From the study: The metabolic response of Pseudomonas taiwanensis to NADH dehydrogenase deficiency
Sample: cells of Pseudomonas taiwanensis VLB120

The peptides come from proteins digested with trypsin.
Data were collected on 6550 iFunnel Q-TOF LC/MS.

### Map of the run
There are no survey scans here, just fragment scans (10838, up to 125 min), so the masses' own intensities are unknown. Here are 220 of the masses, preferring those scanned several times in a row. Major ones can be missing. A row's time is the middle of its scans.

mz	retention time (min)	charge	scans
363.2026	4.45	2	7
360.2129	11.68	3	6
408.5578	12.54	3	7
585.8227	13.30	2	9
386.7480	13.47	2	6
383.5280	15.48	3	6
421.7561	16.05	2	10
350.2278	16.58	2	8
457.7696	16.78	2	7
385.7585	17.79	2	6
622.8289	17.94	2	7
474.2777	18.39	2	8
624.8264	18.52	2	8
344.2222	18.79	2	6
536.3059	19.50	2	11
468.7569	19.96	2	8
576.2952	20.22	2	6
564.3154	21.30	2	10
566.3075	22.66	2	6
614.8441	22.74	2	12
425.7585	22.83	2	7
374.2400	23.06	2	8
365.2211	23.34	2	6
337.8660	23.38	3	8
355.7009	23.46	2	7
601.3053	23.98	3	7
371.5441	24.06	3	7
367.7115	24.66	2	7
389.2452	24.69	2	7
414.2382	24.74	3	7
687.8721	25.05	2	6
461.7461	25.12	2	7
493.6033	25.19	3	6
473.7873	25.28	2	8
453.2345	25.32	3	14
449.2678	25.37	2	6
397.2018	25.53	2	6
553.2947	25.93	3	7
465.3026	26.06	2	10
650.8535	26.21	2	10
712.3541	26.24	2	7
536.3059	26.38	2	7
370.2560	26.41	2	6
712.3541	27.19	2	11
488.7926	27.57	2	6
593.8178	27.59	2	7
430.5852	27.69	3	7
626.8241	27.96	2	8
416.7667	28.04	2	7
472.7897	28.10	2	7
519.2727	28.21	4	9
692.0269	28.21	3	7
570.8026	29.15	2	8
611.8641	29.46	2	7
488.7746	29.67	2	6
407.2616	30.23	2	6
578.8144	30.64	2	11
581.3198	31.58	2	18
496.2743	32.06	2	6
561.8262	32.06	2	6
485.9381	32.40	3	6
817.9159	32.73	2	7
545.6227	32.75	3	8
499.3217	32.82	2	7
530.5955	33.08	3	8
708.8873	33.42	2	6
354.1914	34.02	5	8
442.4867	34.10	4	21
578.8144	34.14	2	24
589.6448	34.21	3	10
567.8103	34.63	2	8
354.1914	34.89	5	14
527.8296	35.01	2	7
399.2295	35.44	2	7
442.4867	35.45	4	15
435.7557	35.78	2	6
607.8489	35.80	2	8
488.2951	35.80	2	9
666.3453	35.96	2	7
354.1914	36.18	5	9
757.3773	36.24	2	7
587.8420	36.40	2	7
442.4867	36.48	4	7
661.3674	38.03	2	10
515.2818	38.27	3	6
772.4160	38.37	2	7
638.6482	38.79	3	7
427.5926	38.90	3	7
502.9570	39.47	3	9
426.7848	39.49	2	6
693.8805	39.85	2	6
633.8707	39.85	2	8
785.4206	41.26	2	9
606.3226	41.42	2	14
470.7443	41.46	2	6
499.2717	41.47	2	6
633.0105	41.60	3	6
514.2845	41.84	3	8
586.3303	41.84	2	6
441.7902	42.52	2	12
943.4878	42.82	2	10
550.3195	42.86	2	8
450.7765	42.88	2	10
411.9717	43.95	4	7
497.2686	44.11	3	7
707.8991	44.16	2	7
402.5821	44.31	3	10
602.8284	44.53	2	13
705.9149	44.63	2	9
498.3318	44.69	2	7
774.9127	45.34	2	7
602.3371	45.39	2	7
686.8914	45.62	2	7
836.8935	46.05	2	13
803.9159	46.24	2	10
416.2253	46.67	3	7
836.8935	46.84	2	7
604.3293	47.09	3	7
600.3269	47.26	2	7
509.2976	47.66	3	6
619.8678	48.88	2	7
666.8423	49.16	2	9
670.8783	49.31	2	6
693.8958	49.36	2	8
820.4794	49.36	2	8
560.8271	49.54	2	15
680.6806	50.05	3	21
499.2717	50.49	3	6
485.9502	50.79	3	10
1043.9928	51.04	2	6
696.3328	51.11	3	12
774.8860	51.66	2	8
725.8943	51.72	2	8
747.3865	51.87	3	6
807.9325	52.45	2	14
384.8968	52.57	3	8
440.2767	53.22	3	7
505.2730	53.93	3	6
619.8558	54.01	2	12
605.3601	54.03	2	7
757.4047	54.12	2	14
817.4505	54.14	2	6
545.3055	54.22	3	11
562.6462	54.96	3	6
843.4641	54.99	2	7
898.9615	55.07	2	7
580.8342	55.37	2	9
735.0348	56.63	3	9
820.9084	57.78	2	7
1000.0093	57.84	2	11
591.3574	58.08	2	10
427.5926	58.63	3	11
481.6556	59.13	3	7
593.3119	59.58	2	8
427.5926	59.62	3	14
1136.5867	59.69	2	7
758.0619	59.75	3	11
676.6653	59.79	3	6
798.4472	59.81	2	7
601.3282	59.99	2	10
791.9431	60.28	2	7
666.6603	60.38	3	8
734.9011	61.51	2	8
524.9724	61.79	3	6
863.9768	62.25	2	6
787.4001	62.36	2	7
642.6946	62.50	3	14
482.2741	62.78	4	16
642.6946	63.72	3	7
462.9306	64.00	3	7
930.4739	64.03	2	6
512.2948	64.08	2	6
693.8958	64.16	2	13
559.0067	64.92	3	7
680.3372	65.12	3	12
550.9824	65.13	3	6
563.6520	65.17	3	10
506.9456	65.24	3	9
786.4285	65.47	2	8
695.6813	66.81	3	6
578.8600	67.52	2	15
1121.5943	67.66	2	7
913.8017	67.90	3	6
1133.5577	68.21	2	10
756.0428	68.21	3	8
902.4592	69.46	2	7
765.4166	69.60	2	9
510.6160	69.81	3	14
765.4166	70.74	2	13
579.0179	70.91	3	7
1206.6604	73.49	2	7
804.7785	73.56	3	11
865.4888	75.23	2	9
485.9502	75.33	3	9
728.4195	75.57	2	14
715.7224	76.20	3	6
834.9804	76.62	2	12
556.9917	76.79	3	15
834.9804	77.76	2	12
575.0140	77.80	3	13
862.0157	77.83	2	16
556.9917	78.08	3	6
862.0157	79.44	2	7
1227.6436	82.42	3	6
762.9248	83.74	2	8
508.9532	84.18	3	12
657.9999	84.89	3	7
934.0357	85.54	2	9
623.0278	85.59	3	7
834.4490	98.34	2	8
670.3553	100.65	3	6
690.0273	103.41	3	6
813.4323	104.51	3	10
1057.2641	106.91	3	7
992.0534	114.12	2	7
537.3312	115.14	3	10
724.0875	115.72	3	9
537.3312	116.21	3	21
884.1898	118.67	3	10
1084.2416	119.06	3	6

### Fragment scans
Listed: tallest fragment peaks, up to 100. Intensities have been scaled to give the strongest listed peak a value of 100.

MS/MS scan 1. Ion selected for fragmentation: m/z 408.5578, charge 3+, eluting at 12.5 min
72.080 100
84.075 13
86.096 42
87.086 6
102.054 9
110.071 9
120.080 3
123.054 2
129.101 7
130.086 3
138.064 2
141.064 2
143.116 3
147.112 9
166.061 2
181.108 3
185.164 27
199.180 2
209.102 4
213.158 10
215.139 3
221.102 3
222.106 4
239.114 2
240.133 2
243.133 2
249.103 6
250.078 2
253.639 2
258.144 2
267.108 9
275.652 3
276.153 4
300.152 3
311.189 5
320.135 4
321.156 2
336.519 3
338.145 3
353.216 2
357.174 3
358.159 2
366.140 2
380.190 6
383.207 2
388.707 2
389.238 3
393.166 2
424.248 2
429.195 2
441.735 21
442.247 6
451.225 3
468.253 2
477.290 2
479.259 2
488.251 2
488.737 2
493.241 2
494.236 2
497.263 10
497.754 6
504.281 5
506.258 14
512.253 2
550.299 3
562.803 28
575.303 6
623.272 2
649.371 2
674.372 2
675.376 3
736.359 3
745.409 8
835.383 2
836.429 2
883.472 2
ID: VIEHAVADLEK (0.99)
Source protein: Large ribosomal subunit protein uL5 (rplE, A0A7L9GI32)
Assignments: imm(V) 72.080 | imm(L/I) 86.096 | y10^2+ 562.803 | a2 185.164 | y8^2+ 441.735 | y9^2+ 506.258 | b2 213.158 | y1 147.112 | internal EH 267.108 | imm(H) 110.071 | imm(E) 102.054 | y7 745.409 | y1-H2O 129.101 | internal IEH 380.190 | y5 575.303 | y2 276.153 | internal HA 209.102 | internal EHA-H2O 320.135 | y1-NH3 130.086 | internal IE-CO 215.139 | internal HA-CO 181.108 | y3 389.238 | internal EHA 338.145 | b5 550.299 | internal AVAD 357.174 | b5^2+ 275.652 | internal IEHA 451.225 | internal ADL 300.152 | y6 674.372 | internal ADLE 429.195 | internal IE 243.133 | b6 649.371 | b4 479.259 | internal EH-CO 239.114 | b4^2+ 240.133 | internal DLE 358.159 | y2-H2O 258.144

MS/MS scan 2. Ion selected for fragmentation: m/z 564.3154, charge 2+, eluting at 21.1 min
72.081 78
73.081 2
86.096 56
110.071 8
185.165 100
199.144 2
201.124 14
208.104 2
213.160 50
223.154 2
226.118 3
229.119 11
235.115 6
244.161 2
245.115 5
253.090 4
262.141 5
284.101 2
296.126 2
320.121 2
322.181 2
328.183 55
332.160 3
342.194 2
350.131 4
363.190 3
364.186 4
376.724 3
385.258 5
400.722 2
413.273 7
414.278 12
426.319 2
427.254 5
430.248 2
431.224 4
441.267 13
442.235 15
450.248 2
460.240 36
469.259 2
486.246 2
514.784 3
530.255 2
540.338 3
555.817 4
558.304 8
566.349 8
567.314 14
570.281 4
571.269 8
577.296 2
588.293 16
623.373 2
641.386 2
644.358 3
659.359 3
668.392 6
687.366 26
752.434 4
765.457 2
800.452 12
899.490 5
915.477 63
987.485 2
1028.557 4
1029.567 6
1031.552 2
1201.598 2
ID: VLDIVQPTDK (0.99)
Source protein: Small ribosomal subunit protein uS10 (rpsJ, A0A7L9GJV0)
Assignments: a2 185.165 | imm(V) 72.081 | y8 915.477 | imm(L/I) 86.096 | b3 328.183 | b2 213.160 | y4 460.240 | y6 687.366 | y5 588.293 | y4-H2O 442.235 | internal LD-CO 201.124 | b4 441.267 | y7 800.452 | internal LD 229.119 | y5-NH3 571.269 | a4 413.273 | b6 668.392 | y9 M+1 1029.567 | y2-NH3 245.115 | y2 262.141 | y9 1028.557 | y5-H2O 570.281 | internal QP 226.118 | b5 540.338 | y9^2+ 514.784 | y3 363.190 | y7^2+ 400.722 | b7 765.457

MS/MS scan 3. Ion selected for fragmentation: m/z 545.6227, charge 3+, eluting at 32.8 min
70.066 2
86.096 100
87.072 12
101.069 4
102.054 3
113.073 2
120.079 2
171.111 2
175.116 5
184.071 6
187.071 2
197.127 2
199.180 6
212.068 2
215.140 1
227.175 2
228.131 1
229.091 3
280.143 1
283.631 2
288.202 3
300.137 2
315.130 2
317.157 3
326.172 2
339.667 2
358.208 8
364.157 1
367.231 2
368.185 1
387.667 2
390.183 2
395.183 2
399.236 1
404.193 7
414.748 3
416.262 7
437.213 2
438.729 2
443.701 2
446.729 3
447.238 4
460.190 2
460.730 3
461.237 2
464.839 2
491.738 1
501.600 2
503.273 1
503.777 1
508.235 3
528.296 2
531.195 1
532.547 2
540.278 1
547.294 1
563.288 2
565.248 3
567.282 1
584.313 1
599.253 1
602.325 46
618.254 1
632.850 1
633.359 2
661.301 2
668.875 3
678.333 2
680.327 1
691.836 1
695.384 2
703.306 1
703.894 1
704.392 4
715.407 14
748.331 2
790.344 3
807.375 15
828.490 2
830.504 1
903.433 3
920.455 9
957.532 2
ID: NNAAHGIEIIGEQLR (0.99)
Source protein: Ketol-acid reductoisomerase (NADP(+)) (ilvC, A0ABR6VEE1)
Assignments: imm(L/I) 86.096 | y5 602.325 | b8 807.375 | y6 715.407 | b9 920.455 | y6^2+ 358.208 | y3 416.262 | b8^2+ 404.193 | internal II-CO 199.180 | y1 175.116 | imm(Q) 101.069 | imm(E) 102.054 | b5 508.235 | b8-NH3 790.344 | b6 565.248 | b9^2+ 460.730 | b2 229.091 | y7^2+ 414.748 | y2 288.202 | b9-NH3 903.433 | b7-NH3 661.301 | internal GE 187.071 | y7 828.490 | b7^2+ 339.667 | b7 678.333 | internal HGIE 437.213 | y8 957.532 | y13-NH3^2+ 695.384 | b2-NH3 212.068 | internal GEQ 315.130 | b8-H2O^2+ 395.183 | internal GI 171.111 | internal II 227.175 | y13^2+ 703.894 | y11^2+ 632.850 | y3-NH3 399.236 | y5-H2O 584.313

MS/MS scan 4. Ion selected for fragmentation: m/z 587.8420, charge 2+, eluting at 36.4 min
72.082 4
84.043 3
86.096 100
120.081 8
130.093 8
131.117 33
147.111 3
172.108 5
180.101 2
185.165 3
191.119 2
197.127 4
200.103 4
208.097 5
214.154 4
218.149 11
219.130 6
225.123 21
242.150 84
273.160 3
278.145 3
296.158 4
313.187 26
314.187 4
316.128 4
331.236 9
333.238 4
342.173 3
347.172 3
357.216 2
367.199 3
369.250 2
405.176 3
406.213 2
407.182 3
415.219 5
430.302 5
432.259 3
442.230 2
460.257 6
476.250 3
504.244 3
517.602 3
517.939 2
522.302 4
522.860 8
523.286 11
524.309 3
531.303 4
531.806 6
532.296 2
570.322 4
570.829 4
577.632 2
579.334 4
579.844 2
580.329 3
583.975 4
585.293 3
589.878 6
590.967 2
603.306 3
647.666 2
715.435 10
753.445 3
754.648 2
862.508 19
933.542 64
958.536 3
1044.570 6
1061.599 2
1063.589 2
ID: LQAFEGVVIAK (0.99)
Source protein: Large ribosomal subunit protein bL19 (rplS, A0ABR6V532)
Assignments: imm(L/I) 86.096 | b2 242.150 | y9 933.542 | b3 313.187 | b2-NH3 225.123 | y8 862.508 | y2 218.149 | y7 715.435 | y3 331.236 | imm(F) 120.081 | b4 460.257 | y10-NH3 1044.570 | y4 430.302 | internal QA-CO 172.108 | y10^2+ 531.303 | imm(V) 72.082 | y10-H2O^2+ 522.302 | internal QA 200.103 | a2 214.154 | precursor-NH3^2+ 579.334 | b3-NH3 296.158 | y1 147.111 | imm(E-H2O) 84.043 | internal AFEG 405.176 | a4 432.259 | internal QAF 347.172 | internal GVVI 369.250 | y10 1061.599

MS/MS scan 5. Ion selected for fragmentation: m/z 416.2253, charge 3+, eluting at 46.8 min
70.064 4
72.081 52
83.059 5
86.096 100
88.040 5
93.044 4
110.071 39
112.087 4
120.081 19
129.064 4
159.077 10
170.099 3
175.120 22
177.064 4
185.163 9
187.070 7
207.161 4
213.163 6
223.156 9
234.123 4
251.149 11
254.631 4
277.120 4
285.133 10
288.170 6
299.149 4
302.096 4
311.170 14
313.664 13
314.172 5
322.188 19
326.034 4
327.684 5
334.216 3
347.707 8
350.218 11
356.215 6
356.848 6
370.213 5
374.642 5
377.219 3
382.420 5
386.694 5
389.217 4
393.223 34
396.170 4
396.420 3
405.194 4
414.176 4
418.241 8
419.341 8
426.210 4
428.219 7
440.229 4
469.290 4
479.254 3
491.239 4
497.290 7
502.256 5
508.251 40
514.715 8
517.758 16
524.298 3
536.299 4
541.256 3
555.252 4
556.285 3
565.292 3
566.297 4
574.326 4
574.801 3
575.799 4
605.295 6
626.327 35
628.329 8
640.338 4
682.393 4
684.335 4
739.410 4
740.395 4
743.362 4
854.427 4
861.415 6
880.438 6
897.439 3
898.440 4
ID: VLHFEIDAFR (0.90)
Source protein: 3-isopropylmalate dehydratase small subunit (leuD, A0ABR6VD09)
Assignments: imm(L/I) 86.096 | imm(V) 72.081 | y4 508.251 | imm(H) 110.071 | b5 626.327 | y3 393.223 | y1 175.120 | y2 322.188 | imm(F) 120.081 | y8^2+ 517.758 | y5^2+ 311.170 | b5^2+ 313.664 | internal LH 251.149 | b3 350.218 | internal HF 285.133 | internal DA-CO 159.077 | internal LH-CO 223.156 | a2 185.163 | internal DA 187.070 | b4 497.290 | b2 213.163 | imm(D) 88.040 | b6^2+ 370.213 | imm(R-NH3) 112.087 | y7-H2O^2+ 440.229 | internal FE 277.120 | b7 854.427 | internal HFE 414.176 | y4^2+ 254.631 | a4 469.290 | b6 739.410 | y9-H2O^2+ 565.292 | y7 897.439

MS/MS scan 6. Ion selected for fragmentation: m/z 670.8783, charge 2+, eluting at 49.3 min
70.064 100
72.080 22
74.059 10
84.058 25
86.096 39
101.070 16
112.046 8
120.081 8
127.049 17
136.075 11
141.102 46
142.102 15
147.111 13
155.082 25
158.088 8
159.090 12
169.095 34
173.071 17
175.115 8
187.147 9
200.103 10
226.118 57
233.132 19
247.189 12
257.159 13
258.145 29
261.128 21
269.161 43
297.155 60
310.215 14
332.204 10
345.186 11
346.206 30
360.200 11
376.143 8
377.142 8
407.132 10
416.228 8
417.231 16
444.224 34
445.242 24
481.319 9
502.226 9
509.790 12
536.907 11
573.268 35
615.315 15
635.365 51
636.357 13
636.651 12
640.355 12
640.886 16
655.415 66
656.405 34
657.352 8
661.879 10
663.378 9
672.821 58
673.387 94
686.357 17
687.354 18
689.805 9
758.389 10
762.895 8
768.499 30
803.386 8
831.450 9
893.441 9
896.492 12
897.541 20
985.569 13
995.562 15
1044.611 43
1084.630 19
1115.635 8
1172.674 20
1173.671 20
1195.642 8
ID: APGAFEIPLVAQK (0.99)
Source protein: 6,7-dimethyl-8-ribityllumazine synthase (ribE, A0ABR6VDD3)
Assignments: imm(P) 70.064 | y6 655.415 | b4 297.155 | b3 226.118 | y12^2+ 635.365 | a2 141.102 | y9 1044.611 | a4 269.161 | imm(L/I) 86.096 | b6 573.268 | b5 444.224 | b2 169.095 | y7 768.499 | y3 346.206 | y2-NH3 258.145 | internal PG 155.082 | imm(V) 72.080 | y11 M+1 1173.671 | y11 1172.674 | y8 897.541 | b7 686.357 | imm(Q) 101.070 | internal PGAFEI 615.315 | b10 995.562 | internal PLV 310.215 | y1 147.111 | b9 896.492 | precursor-H2O^2+ 661.879 | internal AQ 200.103 | imm(F) 120.081 | a5 416.228 | y10 1115.635

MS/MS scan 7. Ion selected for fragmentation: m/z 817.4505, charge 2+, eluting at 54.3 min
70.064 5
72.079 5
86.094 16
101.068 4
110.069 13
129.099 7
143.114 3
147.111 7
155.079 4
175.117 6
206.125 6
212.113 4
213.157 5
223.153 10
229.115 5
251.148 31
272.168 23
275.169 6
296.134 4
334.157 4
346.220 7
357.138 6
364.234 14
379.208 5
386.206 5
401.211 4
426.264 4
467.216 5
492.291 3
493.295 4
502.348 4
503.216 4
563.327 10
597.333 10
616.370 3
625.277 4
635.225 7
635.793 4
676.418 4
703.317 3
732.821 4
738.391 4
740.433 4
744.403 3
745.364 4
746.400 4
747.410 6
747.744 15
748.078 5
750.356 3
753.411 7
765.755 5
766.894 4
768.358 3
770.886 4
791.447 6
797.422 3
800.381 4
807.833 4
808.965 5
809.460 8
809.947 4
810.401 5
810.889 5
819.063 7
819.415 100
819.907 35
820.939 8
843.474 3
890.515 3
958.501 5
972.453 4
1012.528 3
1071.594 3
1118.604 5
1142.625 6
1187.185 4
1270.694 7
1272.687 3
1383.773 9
ID: HLIGAAIDVFPVEPR (0.99)
Source protein: D-3-phosphoglycerate dehydrogenase (serA, A0ABR6VA89)
Assignments: b2 251.148 | y2 272.168 | imm(L/I) 86.094 | b3 364.234 | imm(H) 110.069 | b6 563.327 | a2 223.153 | y5 597.333 | y13 1383.773 | b3-H2O 346.220 | y12 1270.694 | y10 1142.625 | b8 791.447 | y1 175.117 | imm(V) 72.079 | y8 958.501 | imm(P) 70.064 | b7 676.418 | y3 401.211 | y9 1071.594 | y7 843.474 | b9 890.515 | b5 492.291 | y6 744.403

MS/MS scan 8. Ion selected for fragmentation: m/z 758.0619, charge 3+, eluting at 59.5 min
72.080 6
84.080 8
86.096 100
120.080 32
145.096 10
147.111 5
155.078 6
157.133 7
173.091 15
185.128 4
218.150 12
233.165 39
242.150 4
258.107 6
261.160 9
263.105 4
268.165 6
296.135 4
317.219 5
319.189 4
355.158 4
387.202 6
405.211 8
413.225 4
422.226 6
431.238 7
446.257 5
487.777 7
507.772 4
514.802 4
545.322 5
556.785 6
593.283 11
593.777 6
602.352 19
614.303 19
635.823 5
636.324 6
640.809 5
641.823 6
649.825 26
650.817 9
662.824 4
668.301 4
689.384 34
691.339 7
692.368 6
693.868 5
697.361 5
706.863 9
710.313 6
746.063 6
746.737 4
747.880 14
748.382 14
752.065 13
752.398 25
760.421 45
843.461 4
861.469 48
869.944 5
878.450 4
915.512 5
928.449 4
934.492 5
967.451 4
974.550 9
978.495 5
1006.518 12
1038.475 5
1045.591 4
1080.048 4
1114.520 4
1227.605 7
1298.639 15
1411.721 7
ID: LFGSIGTHDIADALTASGVEVAK (0.99)
Source protein: Large ribosomal subunit protein bL9 (rplI, A0A7L9GKS5)
Assignments: imm(L/I) 86.096 | y9 861.469 | y8 760.421 | a2 233.165 | y7 689.384 | imm(F) 120.080 | b13^2+ 649.825 | precursor-NH3^3+ 752.398 | b12^2+ 614.303 | y6 602.352 | internal TA 173.091 | b13 1298.639 | b15-H2O^2+ M+1 748.382 | b15-H2O^2+ 747.880 | precursor-H2O^3+ 752.065 | y2 218.150 | y21^2+ 1006.518 | internal TA-CO 145.096 | b2 261.160 | y10 974.550 | b4 405.211 | imm(K-NH3) 84.080 | y10^2+ 487.777 | internal IA-CO 157.133 | b12 1227.605 | y9^2+ 431.238 | b14 1411.721 | b4-H2O 387.202 | y9-H2O^2+ 422.226 | b11^2+ 556.785 | internal ADA 258.107 | imm(V) 72.080 | y19^2+ 934.492 | y1 147.111 | y4 446.257 | y5 545.322 | b20^2+ 978.495 | b13-H2O^2+ 640.809 | y3 317.219 | b14-H2O^2+ 697.361 | y9-H2O 843.461 | internal GTH 296.135 | b9 928.449 | y11 1045.591 | y22^2+ 1080.048 | internal IA 185.128

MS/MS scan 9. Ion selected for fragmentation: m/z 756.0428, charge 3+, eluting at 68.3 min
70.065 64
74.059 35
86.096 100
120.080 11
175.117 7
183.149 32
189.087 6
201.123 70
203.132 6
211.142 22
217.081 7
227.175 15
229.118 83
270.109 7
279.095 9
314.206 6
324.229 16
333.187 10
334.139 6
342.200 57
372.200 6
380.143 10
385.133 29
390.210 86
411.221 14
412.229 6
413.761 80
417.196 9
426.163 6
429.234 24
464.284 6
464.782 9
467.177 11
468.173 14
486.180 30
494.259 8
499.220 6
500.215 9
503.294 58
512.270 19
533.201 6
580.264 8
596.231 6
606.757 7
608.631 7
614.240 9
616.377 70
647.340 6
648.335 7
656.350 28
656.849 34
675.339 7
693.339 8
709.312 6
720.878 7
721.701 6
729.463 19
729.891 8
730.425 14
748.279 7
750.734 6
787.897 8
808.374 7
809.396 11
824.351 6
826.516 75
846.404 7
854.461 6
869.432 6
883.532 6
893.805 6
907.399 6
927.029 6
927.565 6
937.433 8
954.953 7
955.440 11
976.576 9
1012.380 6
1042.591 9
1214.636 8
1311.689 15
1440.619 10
ID: DLLSTYDFPGDDTPIIIGSAR (0.99)
Source protein: Elongation factor Tu (tuf, A0ABR6VFV8)
Assignments: imm(L/I) 86.096 | y4 390.210 | b2 229.118 | y8^2+ 413.761 | y8 826.516 | y6 616.377 | a2 201.123 | imm(P) 70.065 | y5 503.294 | b3 342.200 | imm(T) 74.059 | y13^2+ M+1 656.849 | internal PI-CO 183.149 | internal PGDDT 486.180 | internal PGDD 385.133 | y13^2+ 656.350 | b4 429.234 | internal PI 211.142 | b5-H2O 512.270 | y7 729.463 | internal PII 324.229 | internal LL 227.175 | y13 1311.689 | b4-H2O 411.221 | internal STYD 467.177 | imm(F) 120.080 | b8 955.440 | y3 333.187 | internal TYD 380.143 | b13 1440.619 | y10 1042.591 | y14^2+ 729.891 | b8-H2O 937.433 | y12 1214.636 | b6 693.339 | b7 808.374 | internal DT 217.081 | b6-H2O 675.339 | y14-H2O^2+ 720.878 | internal PGD 270.109 | y1 175.117 | y9 927.565 | y13-H2O^2+ 647.340 | y4-H2O 372.200 | a3 314.206 | internal ST 189.087 | internal YDF 426.163 | y9^2+ 464.284

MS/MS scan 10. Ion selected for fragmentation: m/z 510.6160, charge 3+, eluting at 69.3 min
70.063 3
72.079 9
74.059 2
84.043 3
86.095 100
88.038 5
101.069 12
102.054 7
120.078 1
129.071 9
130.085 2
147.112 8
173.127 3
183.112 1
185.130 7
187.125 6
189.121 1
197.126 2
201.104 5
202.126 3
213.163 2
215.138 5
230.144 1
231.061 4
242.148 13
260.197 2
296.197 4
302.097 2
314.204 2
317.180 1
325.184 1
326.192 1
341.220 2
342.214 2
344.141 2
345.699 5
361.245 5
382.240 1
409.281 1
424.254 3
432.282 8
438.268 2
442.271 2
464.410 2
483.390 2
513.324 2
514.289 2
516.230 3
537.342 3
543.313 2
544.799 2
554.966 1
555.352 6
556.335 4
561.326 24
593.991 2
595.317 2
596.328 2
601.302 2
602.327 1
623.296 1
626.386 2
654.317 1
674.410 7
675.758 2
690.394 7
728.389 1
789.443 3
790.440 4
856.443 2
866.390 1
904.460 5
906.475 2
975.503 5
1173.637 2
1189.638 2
ID: GAIVTLADDIEATLK (0.99)
Source protein: 30S ribosomal protein S1 (rpsA, A0ABR6V6Z3)
Assignments: imm(L/I) 86.095 | y5 561.326 | b3 242.148 | a2 101.069 | imm(V) 72.079 | y1 147.112 | y4 432.282 | y6 674.410 | internal AI 185.130 | b6 555.352 | y8 904.460 | y3 361.245 | imm(D) 88.038 | internal TL 215.138 | y9 975.503 | internal DD 231.061 | b5-H2O 424.254 | y7 789.443 | imm(E-H2O) 84.043 | b6-H2O 537.342 | y10^2+ 544.799 | y2 260.197 | b4 341.220 | b5 442.271 | y11^2+ 595.317 | b9 856.443 | y1^2+ 74.059 | y5-H2O 543.313 | y11 1189.638 | b7 626.386 | y1-NH3 130.085 | internal ADD 302.097 | y14-NH3^2+ 728.389

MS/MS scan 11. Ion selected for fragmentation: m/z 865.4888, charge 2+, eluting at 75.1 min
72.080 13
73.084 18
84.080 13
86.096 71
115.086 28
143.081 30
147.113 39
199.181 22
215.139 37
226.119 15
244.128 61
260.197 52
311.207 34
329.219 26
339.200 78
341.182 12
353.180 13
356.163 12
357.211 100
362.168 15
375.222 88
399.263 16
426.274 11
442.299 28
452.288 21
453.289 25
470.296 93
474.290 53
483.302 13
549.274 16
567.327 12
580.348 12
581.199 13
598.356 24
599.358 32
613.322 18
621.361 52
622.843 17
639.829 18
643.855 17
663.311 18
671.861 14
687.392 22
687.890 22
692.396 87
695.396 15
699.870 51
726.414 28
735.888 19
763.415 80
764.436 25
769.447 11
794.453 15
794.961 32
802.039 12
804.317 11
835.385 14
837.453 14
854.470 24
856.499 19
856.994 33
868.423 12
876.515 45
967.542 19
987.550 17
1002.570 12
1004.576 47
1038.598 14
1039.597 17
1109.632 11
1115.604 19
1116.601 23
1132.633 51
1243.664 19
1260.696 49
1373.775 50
ID: AATILQQQLAAFVDLK (0.99)
Source protein: DNA-directed RNA polymerase subunit alpha (rpoA, A0ABR6VD68)
Assignments: b4 357.211 | b5 470.296 | y3 375.222 | y6 692.396 | b4-H2O 339.200 | imm(L/I) 86.096 | b3 244.128 | y4 474.290 | y5 621.361 | y2 260.197 | y10 1132.633 | y12 1373.775 | y11 1260.696 | y9 1004.576 | y8 876.515 | y1 147.113 | internal TI 215.139 | precursor-NH3^2+ 856.994 | b2 143.081 | a5 442.299 | a2 115.086 | b7 726.414 | a4 329.219 | b8 854.470 | b6 598.356 | y10-NH3 M+1 1116.601 | y12^2+ M+1 687.890 | y12^2+ 687.392 | b5-H2O 452.288 | y11-NH3 1243.664 | y10-NH3 1115.604 | precursor-H2O^2+ 856.499 | b9 967.542 | b10 M+1 1039.597 | y9-NH3 987.550 | internal FVD 362.168 | b3-H2O 226.119 | y14^2+ 794.453 | b8-NH3 837.453 | b10 1038.598 | imm(K-NH3) 84.080 | imm(V) 72.080 | b6-H2O 580.348 | b11 1109.632

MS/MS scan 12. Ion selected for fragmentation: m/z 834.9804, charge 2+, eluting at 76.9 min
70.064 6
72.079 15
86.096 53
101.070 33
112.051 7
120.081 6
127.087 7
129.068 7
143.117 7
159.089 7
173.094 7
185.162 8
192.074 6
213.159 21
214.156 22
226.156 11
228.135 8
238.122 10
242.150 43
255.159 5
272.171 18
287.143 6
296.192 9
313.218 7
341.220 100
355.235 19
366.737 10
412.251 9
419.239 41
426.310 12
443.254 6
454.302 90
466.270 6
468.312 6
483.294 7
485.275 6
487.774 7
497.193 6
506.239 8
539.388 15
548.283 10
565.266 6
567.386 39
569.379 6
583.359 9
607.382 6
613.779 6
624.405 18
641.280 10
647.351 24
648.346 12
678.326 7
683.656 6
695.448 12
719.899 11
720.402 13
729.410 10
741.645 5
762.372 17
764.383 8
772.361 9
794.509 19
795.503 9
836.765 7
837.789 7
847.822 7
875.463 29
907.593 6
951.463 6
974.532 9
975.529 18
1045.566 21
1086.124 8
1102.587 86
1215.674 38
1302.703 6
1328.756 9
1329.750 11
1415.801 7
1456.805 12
ID: IVQIIGAVIDVEFPR (0.99)
Source protein: ATP synthase subunit beta (atpD, A0ABR6V699)
Assignments: b3 341.220 | b4 454.302 | y10 1102.587 | imm(L/I) 86.096 | internal QI 242.150 | y3 419.239 | b5 567.386 | y11 1215.674 | imm(Q) 101.070 | y7 875.463 | y5 647.351 | internal QI-CO 214.156 | y9 1045.566 | b2 213.159 | internal QII 355.235 | b8 794.509 | y2 272.171 | b6 624.405 | y6 762.372 | a5 539.388 | imm(V) 72.079 | y13-NH3^2+ 720.402 | a4 426.310 | y13 1456.805 | b7 695.448 | y12 M+1 1329.750 | y13-H2O^2+ 719.899 | y4 548.283 | y12 1328.756 | y8 974.532 | a2 185.162 | internal VQ 228.135 | a3 313.218 | y8^2+ 487.774 | imm(F) 120.081 | b9 907.593 | imm(P) 70.064 | b6-NH3 607.382

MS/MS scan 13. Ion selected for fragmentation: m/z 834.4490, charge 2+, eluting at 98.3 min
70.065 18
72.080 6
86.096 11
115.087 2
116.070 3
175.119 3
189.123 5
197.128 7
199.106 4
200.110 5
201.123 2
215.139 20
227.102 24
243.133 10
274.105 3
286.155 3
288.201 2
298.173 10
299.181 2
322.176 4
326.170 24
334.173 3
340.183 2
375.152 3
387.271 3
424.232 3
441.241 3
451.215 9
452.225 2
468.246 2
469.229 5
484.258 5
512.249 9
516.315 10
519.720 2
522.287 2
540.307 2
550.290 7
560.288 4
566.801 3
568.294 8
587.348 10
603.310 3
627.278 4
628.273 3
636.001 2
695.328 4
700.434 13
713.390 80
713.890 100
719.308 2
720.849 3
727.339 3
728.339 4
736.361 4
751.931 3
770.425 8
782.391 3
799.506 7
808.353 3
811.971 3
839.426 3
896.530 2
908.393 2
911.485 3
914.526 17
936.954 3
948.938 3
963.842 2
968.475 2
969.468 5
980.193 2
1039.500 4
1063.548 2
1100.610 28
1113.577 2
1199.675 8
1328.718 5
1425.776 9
ID: ELPEVWDVLAEVIR (0.99)
Source protein: DNA-directed RNA polymerase subunit beta' (rpoC, A0ABR6VEQ4)
Assignments: y12^2+ M+1 713.890 | y12^2+ 713.390 | y9 1100.610 | internal PE 227.102 | internal PEV 326.170 | a2 215.139 | imm(P) 70.065 | y8 914.526 | y6 700.434 | imm(L/I) 86.096 | b2 243.133 | y4 516.315 | y5 587.348 | y12 1425.776 | b4-H2O 451.215 | internal PEVW 512.249 | y10 1199.675 | b5 568.294 | y7 799.506 | b5-H2O 550.290 | imm(V) 72.080 | y11 1328.718 | b4 469.229 | internal PEVWD 627.278 | internal PE-CO 199.106 | b6-H2O 736.361 | b3-H2O 322.176 | y1 175.119 | internal VW 286.155 | y3 387.271 | b8 968.475 | b3 340.183 | b9-H2O 1063.548 | y8-H2O 896.530 | y2 288.201

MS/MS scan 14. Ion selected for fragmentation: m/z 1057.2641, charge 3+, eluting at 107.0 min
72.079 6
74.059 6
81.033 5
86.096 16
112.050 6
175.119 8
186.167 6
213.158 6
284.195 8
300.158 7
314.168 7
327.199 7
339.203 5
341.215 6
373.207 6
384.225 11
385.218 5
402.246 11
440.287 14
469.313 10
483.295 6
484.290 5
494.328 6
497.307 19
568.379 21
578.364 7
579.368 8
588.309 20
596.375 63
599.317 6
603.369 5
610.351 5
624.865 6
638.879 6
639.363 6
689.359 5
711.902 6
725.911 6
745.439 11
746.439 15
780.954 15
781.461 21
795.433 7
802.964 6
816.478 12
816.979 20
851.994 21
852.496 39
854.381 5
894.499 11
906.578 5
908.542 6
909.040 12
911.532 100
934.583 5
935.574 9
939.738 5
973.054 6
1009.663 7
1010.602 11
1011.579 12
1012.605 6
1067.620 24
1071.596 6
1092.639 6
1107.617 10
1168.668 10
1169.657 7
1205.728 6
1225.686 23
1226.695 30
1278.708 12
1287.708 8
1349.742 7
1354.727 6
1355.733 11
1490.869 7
ID: IVAGVGVPQISAIANVAAALEGTGVPLIADGGIR (0.99)
Source protein: Inosine-5'-monophosphate dehydrogenase (guaB, A0ABR6V4R0)
Assignments: y9 911.532 | b7 596.375 | y13 M+1 1226.695 | y11 1067.620 | y13 1225.686 | a7 568.379 | y6 588.309 | b6 497.307 | imm(L/I) 86.096 | b5 440.287 | y27-H2O^2+ 1278.708 | y10 1010.602 | y9-NH3 894.499 | y4 402.246 | y12 1168.668 | a6 469.313 | b3 284.195 | y27^2+ 1287.708 | y1 175.119 | internal ALE 314.168 | b7-H2O 578.364 | y14 1354.727 | b12 1092.639 | b4 341.215 | b13 1205.728 | b2 213.158 | imm(T) 74.059 | imm(V) 72.079 | y4-NH3 385.218 | internal PQI 339.203 | internal PQISAI 610.351 | a10 906.578 | b10 934.583

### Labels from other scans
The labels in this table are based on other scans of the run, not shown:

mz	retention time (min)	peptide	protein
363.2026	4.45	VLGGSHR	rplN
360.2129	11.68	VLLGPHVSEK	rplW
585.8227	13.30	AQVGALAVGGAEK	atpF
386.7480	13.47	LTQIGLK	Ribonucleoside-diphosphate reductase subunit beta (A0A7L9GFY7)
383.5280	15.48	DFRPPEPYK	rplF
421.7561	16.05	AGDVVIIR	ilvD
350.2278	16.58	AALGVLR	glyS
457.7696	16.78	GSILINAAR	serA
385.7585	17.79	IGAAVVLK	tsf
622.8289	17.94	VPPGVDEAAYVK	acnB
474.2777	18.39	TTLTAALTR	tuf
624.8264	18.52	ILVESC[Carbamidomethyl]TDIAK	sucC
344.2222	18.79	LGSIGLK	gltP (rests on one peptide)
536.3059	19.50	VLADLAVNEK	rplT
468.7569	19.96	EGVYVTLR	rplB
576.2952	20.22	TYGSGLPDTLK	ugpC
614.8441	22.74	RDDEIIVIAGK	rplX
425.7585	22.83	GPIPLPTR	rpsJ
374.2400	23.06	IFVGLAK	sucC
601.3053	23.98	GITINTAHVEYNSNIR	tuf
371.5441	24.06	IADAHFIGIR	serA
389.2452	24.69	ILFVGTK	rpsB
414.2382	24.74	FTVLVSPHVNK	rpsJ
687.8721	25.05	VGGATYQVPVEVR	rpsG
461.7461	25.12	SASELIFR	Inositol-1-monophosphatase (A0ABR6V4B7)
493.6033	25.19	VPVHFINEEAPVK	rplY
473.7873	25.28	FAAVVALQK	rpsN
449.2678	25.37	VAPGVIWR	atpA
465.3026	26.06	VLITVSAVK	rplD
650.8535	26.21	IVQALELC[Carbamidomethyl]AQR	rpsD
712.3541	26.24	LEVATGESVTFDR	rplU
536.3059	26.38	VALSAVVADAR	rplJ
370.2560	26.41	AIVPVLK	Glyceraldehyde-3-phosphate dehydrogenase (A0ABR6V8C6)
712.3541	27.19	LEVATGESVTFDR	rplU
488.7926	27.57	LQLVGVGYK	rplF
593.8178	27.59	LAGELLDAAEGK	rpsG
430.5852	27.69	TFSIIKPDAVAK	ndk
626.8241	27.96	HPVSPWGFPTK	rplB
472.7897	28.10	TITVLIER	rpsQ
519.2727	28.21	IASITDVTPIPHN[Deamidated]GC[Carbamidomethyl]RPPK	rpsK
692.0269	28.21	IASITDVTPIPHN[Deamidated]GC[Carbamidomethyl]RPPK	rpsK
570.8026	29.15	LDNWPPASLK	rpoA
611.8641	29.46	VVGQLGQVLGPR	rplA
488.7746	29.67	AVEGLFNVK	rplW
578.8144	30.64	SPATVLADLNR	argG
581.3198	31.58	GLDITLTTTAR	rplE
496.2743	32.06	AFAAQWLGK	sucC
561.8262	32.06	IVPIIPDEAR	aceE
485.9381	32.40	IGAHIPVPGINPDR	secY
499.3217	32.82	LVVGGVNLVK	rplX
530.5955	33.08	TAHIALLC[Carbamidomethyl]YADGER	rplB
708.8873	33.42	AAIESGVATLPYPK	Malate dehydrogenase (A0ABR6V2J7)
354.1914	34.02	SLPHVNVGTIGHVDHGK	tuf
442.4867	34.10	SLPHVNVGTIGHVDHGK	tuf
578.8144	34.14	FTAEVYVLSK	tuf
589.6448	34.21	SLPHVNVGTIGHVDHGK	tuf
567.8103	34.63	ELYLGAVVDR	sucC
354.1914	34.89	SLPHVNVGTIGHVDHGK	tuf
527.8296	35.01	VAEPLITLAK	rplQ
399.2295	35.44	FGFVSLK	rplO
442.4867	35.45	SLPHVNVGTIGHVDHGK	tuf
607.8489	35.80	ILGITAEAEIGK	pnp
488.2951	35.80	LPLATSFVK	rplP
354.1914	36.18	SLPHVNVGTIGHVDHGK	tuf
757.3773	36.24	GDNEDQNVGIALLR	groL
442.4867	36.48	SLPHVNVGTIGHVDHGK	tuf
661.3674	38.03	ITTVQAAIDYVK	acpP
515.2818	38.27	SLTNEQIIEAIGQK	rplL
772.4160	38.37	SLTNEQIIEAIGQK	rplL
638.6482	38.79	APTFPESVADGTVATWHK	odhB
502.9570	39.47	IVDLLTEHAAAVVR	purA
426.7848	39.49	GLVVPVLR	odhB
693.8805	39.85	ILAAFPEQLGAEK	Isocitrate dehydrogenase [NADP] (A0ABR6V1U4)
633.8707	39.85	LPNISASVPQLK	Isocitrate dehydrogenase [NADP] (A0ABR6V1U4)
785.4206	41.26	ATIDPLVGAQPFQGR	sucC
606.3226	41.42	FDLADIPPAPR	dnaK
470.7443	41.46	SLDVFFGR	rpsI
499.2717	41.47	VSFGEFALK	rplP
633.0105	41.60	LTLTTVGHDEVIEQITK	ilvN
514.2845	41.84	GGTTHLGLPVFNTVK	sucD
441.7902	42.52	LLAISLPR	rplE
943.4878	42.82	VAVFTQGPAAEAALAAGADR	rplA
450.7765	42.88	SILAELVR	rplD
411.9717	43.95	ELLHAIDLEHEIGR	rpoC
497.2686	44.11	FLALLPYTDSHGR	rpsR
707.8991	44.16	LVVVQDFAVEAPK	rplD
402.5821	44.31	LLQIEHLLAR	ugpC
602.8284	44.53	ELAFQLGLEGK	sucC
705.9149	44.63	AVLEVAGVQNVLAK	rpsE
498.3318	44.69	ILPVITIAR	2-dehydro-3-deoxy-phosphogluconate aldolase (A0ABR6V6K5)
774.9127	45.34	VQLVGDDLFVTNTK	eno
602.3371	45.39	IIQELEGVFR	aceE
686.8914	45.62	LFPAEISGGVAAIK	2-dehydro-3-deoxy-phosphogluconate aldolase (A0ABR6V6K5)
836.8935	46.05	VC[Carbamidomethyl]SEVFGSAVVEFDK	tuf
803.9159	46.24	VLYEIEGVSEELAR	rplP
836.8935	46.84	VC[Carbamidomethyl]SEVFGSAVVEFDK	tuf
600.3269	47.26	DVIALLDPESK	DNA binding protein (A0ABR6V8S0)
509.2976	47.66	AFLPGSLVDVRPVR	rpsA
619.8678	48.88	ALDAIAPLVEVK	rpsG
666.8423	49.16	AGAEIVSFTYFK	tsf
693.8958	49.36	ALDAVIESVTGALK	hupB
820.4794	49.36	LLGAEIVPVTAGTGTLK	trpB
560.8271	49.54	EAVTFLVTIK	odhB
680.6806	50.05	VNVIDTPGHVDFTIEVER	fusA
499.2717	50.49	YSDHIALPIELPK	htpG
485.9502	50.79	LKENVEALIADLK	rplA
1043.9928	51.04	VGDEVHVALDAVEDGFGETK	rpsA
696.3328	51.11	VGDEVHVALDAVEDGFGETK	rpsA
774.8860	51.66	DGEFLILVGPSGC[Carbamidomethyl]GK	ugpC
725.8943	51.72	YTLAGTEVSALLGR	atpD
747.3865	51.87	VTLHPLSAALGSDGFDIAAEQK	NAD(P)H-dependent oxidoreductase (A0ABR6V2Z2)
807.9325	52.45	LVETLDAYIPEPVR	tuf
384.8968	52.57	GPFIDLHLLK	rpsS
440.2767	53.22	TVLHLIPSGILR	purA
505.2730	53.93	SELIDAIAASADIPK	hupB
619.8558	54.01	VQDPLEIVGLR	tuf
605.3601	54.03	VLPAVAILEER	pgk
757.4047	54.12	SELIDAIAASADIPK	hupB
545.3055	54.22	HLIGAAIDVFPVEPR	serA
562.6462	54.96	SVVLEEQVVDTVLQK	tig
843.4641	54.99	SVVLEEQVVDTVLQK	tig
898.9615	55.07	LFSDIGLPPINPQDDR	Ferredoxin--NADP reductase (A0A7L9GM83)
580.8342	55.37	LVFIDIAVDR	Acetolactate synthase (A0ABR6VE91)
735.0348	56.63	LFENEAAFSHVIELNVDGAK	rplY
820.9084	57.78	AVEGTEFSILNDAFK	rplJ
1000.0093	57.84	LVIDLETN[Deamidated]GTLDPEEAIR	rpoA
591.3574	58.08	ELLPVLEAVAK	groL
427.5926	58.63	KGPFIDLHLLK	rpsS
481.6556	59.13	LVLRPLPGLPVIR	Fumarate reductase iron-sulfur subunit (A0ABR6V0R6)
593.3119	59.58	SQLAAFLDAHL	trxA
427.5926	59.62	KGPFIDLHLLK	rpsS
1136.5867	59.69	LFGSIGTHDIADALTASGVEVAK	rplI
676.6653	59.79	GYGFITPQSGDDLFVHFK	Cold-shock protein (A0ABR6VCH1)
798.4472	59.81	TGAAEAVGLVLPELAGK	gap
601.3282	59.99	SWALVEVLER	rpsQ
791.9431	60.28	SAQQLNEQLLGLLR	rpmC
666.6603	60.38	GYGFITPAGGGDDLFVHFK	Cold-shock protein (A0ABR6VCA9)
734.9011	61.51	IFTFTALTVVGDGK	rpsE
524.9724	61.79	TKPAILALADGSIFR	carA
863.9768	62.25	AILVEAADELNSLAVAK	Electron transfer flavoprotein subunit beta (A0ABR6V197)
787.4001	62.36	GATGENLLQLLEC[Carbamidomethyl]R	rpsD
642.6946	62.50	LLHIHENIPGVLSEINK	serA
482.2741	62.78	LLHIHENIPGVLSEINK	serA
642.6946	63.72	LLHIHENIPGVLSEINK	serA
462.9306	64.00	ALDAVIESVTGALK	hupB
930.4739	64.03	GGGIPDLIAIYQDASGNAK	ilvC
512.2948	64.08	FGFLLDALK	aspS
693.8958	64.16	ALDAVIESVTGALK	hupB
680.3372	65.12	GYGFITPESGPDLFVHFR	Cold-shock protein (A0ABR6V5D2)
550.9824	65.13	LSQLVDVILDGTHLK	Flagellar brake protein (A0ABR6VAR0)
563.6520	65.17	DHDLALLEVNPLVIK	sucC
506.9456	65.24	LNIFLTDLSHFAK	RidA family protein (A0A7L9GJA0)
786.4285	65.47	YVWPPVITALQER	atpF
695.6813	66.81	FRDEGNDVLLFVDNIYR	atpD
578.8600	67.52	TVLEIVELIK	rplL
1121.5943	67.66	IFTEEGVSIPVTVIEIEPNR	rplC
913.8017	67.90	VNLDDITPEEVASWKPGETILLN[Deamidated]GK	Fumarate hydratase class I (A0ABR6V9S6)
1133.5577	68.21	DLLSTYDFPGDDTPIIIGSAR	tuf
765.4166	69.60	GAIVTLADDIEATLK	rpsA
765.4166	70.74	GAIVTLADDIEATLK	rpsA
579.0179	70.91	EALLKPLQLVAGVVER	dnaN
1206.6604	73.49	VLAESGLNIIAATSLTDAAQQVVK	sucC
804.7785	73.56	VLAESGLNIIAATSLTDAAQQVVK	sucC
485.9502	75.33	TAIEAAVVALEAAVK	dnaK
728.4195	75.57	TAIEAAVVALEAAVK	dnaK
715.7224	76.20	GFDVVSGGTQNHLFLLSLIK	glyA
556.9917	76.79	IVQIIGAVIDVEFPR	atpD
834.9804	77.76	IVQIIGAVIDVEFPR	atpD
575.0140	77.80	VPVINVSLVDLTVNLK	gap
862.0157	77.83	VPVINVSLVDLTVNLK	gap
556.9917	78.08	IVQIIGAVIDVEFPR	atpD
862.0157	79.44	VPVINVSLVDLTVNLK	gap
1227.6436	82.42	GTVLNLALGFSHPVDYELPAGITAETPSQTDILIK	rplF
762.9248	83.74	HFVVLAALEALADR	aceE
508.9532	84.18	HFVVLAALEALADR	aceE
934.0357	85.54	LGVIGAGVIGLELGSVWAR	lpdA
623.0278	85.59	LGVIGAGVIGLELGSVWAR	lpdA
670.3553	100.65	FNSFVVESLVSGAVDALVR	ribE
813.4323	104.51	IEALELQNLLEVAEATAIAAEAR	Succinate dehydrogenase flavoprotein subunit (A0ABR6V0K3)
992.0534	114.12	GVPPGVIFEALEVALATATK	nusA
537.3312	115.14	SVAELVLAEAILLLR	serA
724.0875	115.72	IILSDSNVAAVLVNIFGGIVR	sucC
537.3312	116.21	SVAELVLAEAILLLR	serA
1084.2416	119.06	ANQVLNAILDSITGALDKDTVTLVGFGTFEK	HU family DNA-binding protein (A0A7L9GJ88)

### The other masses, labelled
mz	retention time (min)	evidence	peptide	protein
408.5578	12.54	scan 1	VIEHAVADLEK	rplE
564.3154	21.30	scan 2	VLDIVQPTDK	rpsJ
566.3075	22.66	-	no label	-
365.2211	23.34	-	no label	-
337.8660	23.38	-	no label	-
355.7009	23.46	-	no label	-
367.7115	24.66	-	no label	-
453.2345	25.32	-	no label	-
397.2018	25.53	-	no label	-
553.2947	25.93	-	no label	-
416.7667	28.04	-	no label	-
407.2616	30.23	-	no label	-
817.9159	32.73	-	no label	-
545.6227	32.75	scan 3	NNAAHGIEIIGEQLR	ilvC
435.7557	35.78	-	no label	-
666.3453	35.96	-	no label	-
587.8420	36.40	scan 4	LQAFEGVVIAK	rplS
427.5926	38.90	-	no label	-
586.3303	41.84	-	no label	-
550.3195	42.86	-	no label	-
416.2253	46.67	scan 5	VLHFEIDAFR	leuD
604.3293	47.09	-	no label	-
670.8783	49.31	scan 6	APGAFEIPLVAQK	ribE
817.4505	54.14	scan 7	HLIGAAIDVFPVEPR	serA
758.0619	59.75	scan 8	LFGSIGTHDIADALTASGVEVAK	rplI
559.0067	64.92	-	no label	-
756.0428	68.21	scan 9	DLLSTYDFPGDDTPIIIGSAR	tuf
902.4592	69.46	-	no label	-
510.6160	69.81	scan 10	GAIVTLADDIEATLK	rpsA
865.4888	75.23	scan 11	AATILQQQLAAFVDLK	rpoA
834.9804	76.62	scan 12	IVQIIGAVIDVEFPR	atpD
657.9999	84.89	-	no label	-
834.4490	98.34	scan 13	ELPEVWDVLAEVIR	rpoC
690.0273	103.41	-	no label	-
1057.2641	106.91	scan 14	IVAGVGVPQISAIANVAAALEGTGVPLIADGGIR	guaB
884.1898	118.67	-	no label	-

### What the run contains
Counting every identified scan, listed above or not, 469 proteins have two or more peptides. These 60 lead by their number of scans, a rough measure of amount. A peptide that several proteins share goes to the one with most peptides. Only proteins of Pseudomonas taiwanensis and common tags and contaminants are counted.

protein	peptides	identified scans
D-3-phosphoglycerate dehydrogenase (serA, A0ABR6VA89)	11	203
Elongation factor Tu (tuf, A0ABR6VFV8)	15	166
DNA-directed RNA polymerase subunit beta' (rpoC, A0ABR6VEQ4)	46	156
30S ribosomal protein S1 (rpsA, A0ABR6V6Z3)	19	134
ATP synthase subunit beta (atpD, A0ABR6V699)	14	129
Succinate--CoA ligase [ADP-forming] subunit beta (sucC, A0ABR6V294)	17	124
DNA-directed RNA polymerase subunit beta (rpoB, A0ABR6VFL6)	38	113
Elongation factor G (fusA, A0ABR6VEI6)	11	95
Elongation factor Tu (tuf, A0A7L9GI00)	3	95
Pyruvate dehydrogenase E1 component (aceE, A0ABR6VB10)	23	90
Chaperone protein DnaK (dnaK, A0ABR6V3M9)	21	83
Aconitate hydratase B (acnB, A0ABR6V843)	22	81
DNA-directed RNA polymerase subunit alpha (rpoA, A0ABR6VD68)	12	79
Chaperonin GroEL (groL, A0ABR6V974)	15	78
Isocitrate dehydrogenase [NADP] (HU747_01525, A0ABR6V1U4)	19	76
Glyceraldehyde-3-phosphate dehydrogenase (gap, A0ABR6V6I8)	8	75
ATP synthase subunit alpha (atpA, A0ABR6V6X8)	16	72
Trigger factor (tig, A0A7L9GAA9)	8	69
Large ribosomal subunit protein uL2 (rplB, A0ABR6VD12)	12	65
Serine hydroxymethyltransferase (glyA, A0A7L9GHV3)	16	62
Dihydrolipoyl dehydrogenase (lpdA, A0ABR6V0P0)	11	62
Ketol-acid reductoisomerase (NADP(+)) (ilvC, A0ABR6VEE1)	15	59
Large ribosomal subunit protein uL5 (rplE, A0A7L9GI32)	7	59
oxoglutarate dehydrogenase (succinyl-transferring) (HU747_00170, A0ABR6V0K2)	16	56
Enolase (eno, A0A7L9GMD1)	13	56
Chaperone protein HtpG (htpG, A0ABR6V126)	18	53
Succinate dehydrogenase flavoprotein subunit (HU747_00160, A0ABR6V0K3)	15	52
Large ribosomal subunit protein uL1 (rplA, A0ABR6VEC8)	7	51
Elongation factor Ts (tsf, A0ABR6V547)	10	50
Dihydrolipoyllysine-residue succinyltransferase component of 2-oxoglutarate dehydrogenase complex (odhB, A0A7L9GG88)	8	50
Acetyltransferase component of pyruvate dehydrogenase complex (aceF, A0ABR6VBT1)	14	49
Large ribosomal subunit protein bL9 (rplI, A0A7L9GKS5)	7	48
50S ribosomal protein L16 (rplP, A0ABR6VE35)	6	48
Small ribosomal subunit protein uS7 (rpsG, A0A7L9GI80)	9	46
Small ribosomal subunit protein uS19 (rpsS, A0ABR6VDE4)	5	46
Glutamate synthase large subunit (gltB, A0ABR6V2D0)	20	45
Large ribosomal subunit protein uL6 (rplF, A0ABR6VE57)	8	45
Phosphoenolpyruvate synthase (ppsA, A0ABR6VF47)	14	44
Malate dehydrogenase (HU747_03055, A0ABR6V2J7)	11	43
Large ribosomal subunit protein uL4 (rplD, A0A7L9GHW8)	7	43
DNA-binding protein HU-beta (hupB, A0ABR6V8H9)	3	42
Acetyl-CoA carboxylase biotin carboxylase subunit (HU747_10220, A0ABR6V6G7)	13	40
Small ribosomal subunit protein uS4 (rpsD, A0A7L9GHX5)	10	40
NAD(P)H-dependent oxidoreductase (HU747_04155, A0ABR6V2Z2)	8	40
Adenylosuccinate synthetase (purA, A0ABR6V2R2)	10	39
Thioredoxin peroxidase (HU747_21535, A0ABR6VCC7)	8	39
Aspartate--tRNA(Asp/Asn) ligase (aspS, A0ABR6VB90)	11	38
Sn-glycerol-3-phosphate ABC transporter ATP-binding protein UgpC (ugpC, A0ABR6V4S7)	9	38
Large ribosomal subunit protein bL12 (rplL, A0ABR6VEH1)	5	37
Sodium-extruding oxaloacetate decarboxylase subunit alpha (oadA, A0ABR6V6G1)	16	35
Branched-chain amino acid ABC transporter substrate-binding protein (HU747_21320, A0ABR6VCN4)	13	35
Transcription termination/antitermination protein NusA (nusA, A0A7L9GL23)	9	35
2-dehydro-3-deoxy-phosphogluconate aldolase (HU747_07670, A0ABR6V6K5)	7	35
Small ribosomal subunit protein uS10 (rpsJ, A0A7L9GJV0)	4	35
Large ribosomal subunit protein uL3 (rplC, A0ABR6VE40)	9	34
Large ribosomal subunit protein bL25 (rplY, A0ABR6V7H0)	6	34
Pyruvate kinase (pyk, A0A7L9GLU0)	10	33
Polyribonucleotide nucleotidyltransferase (pnp, A0A7L9GL88)	8	33
Flagellin (HU747_17445, A0ABR6VA29)	8	33
Tryptophan synthase beta chain (trpB, A0A7L9GIZ0)	5	33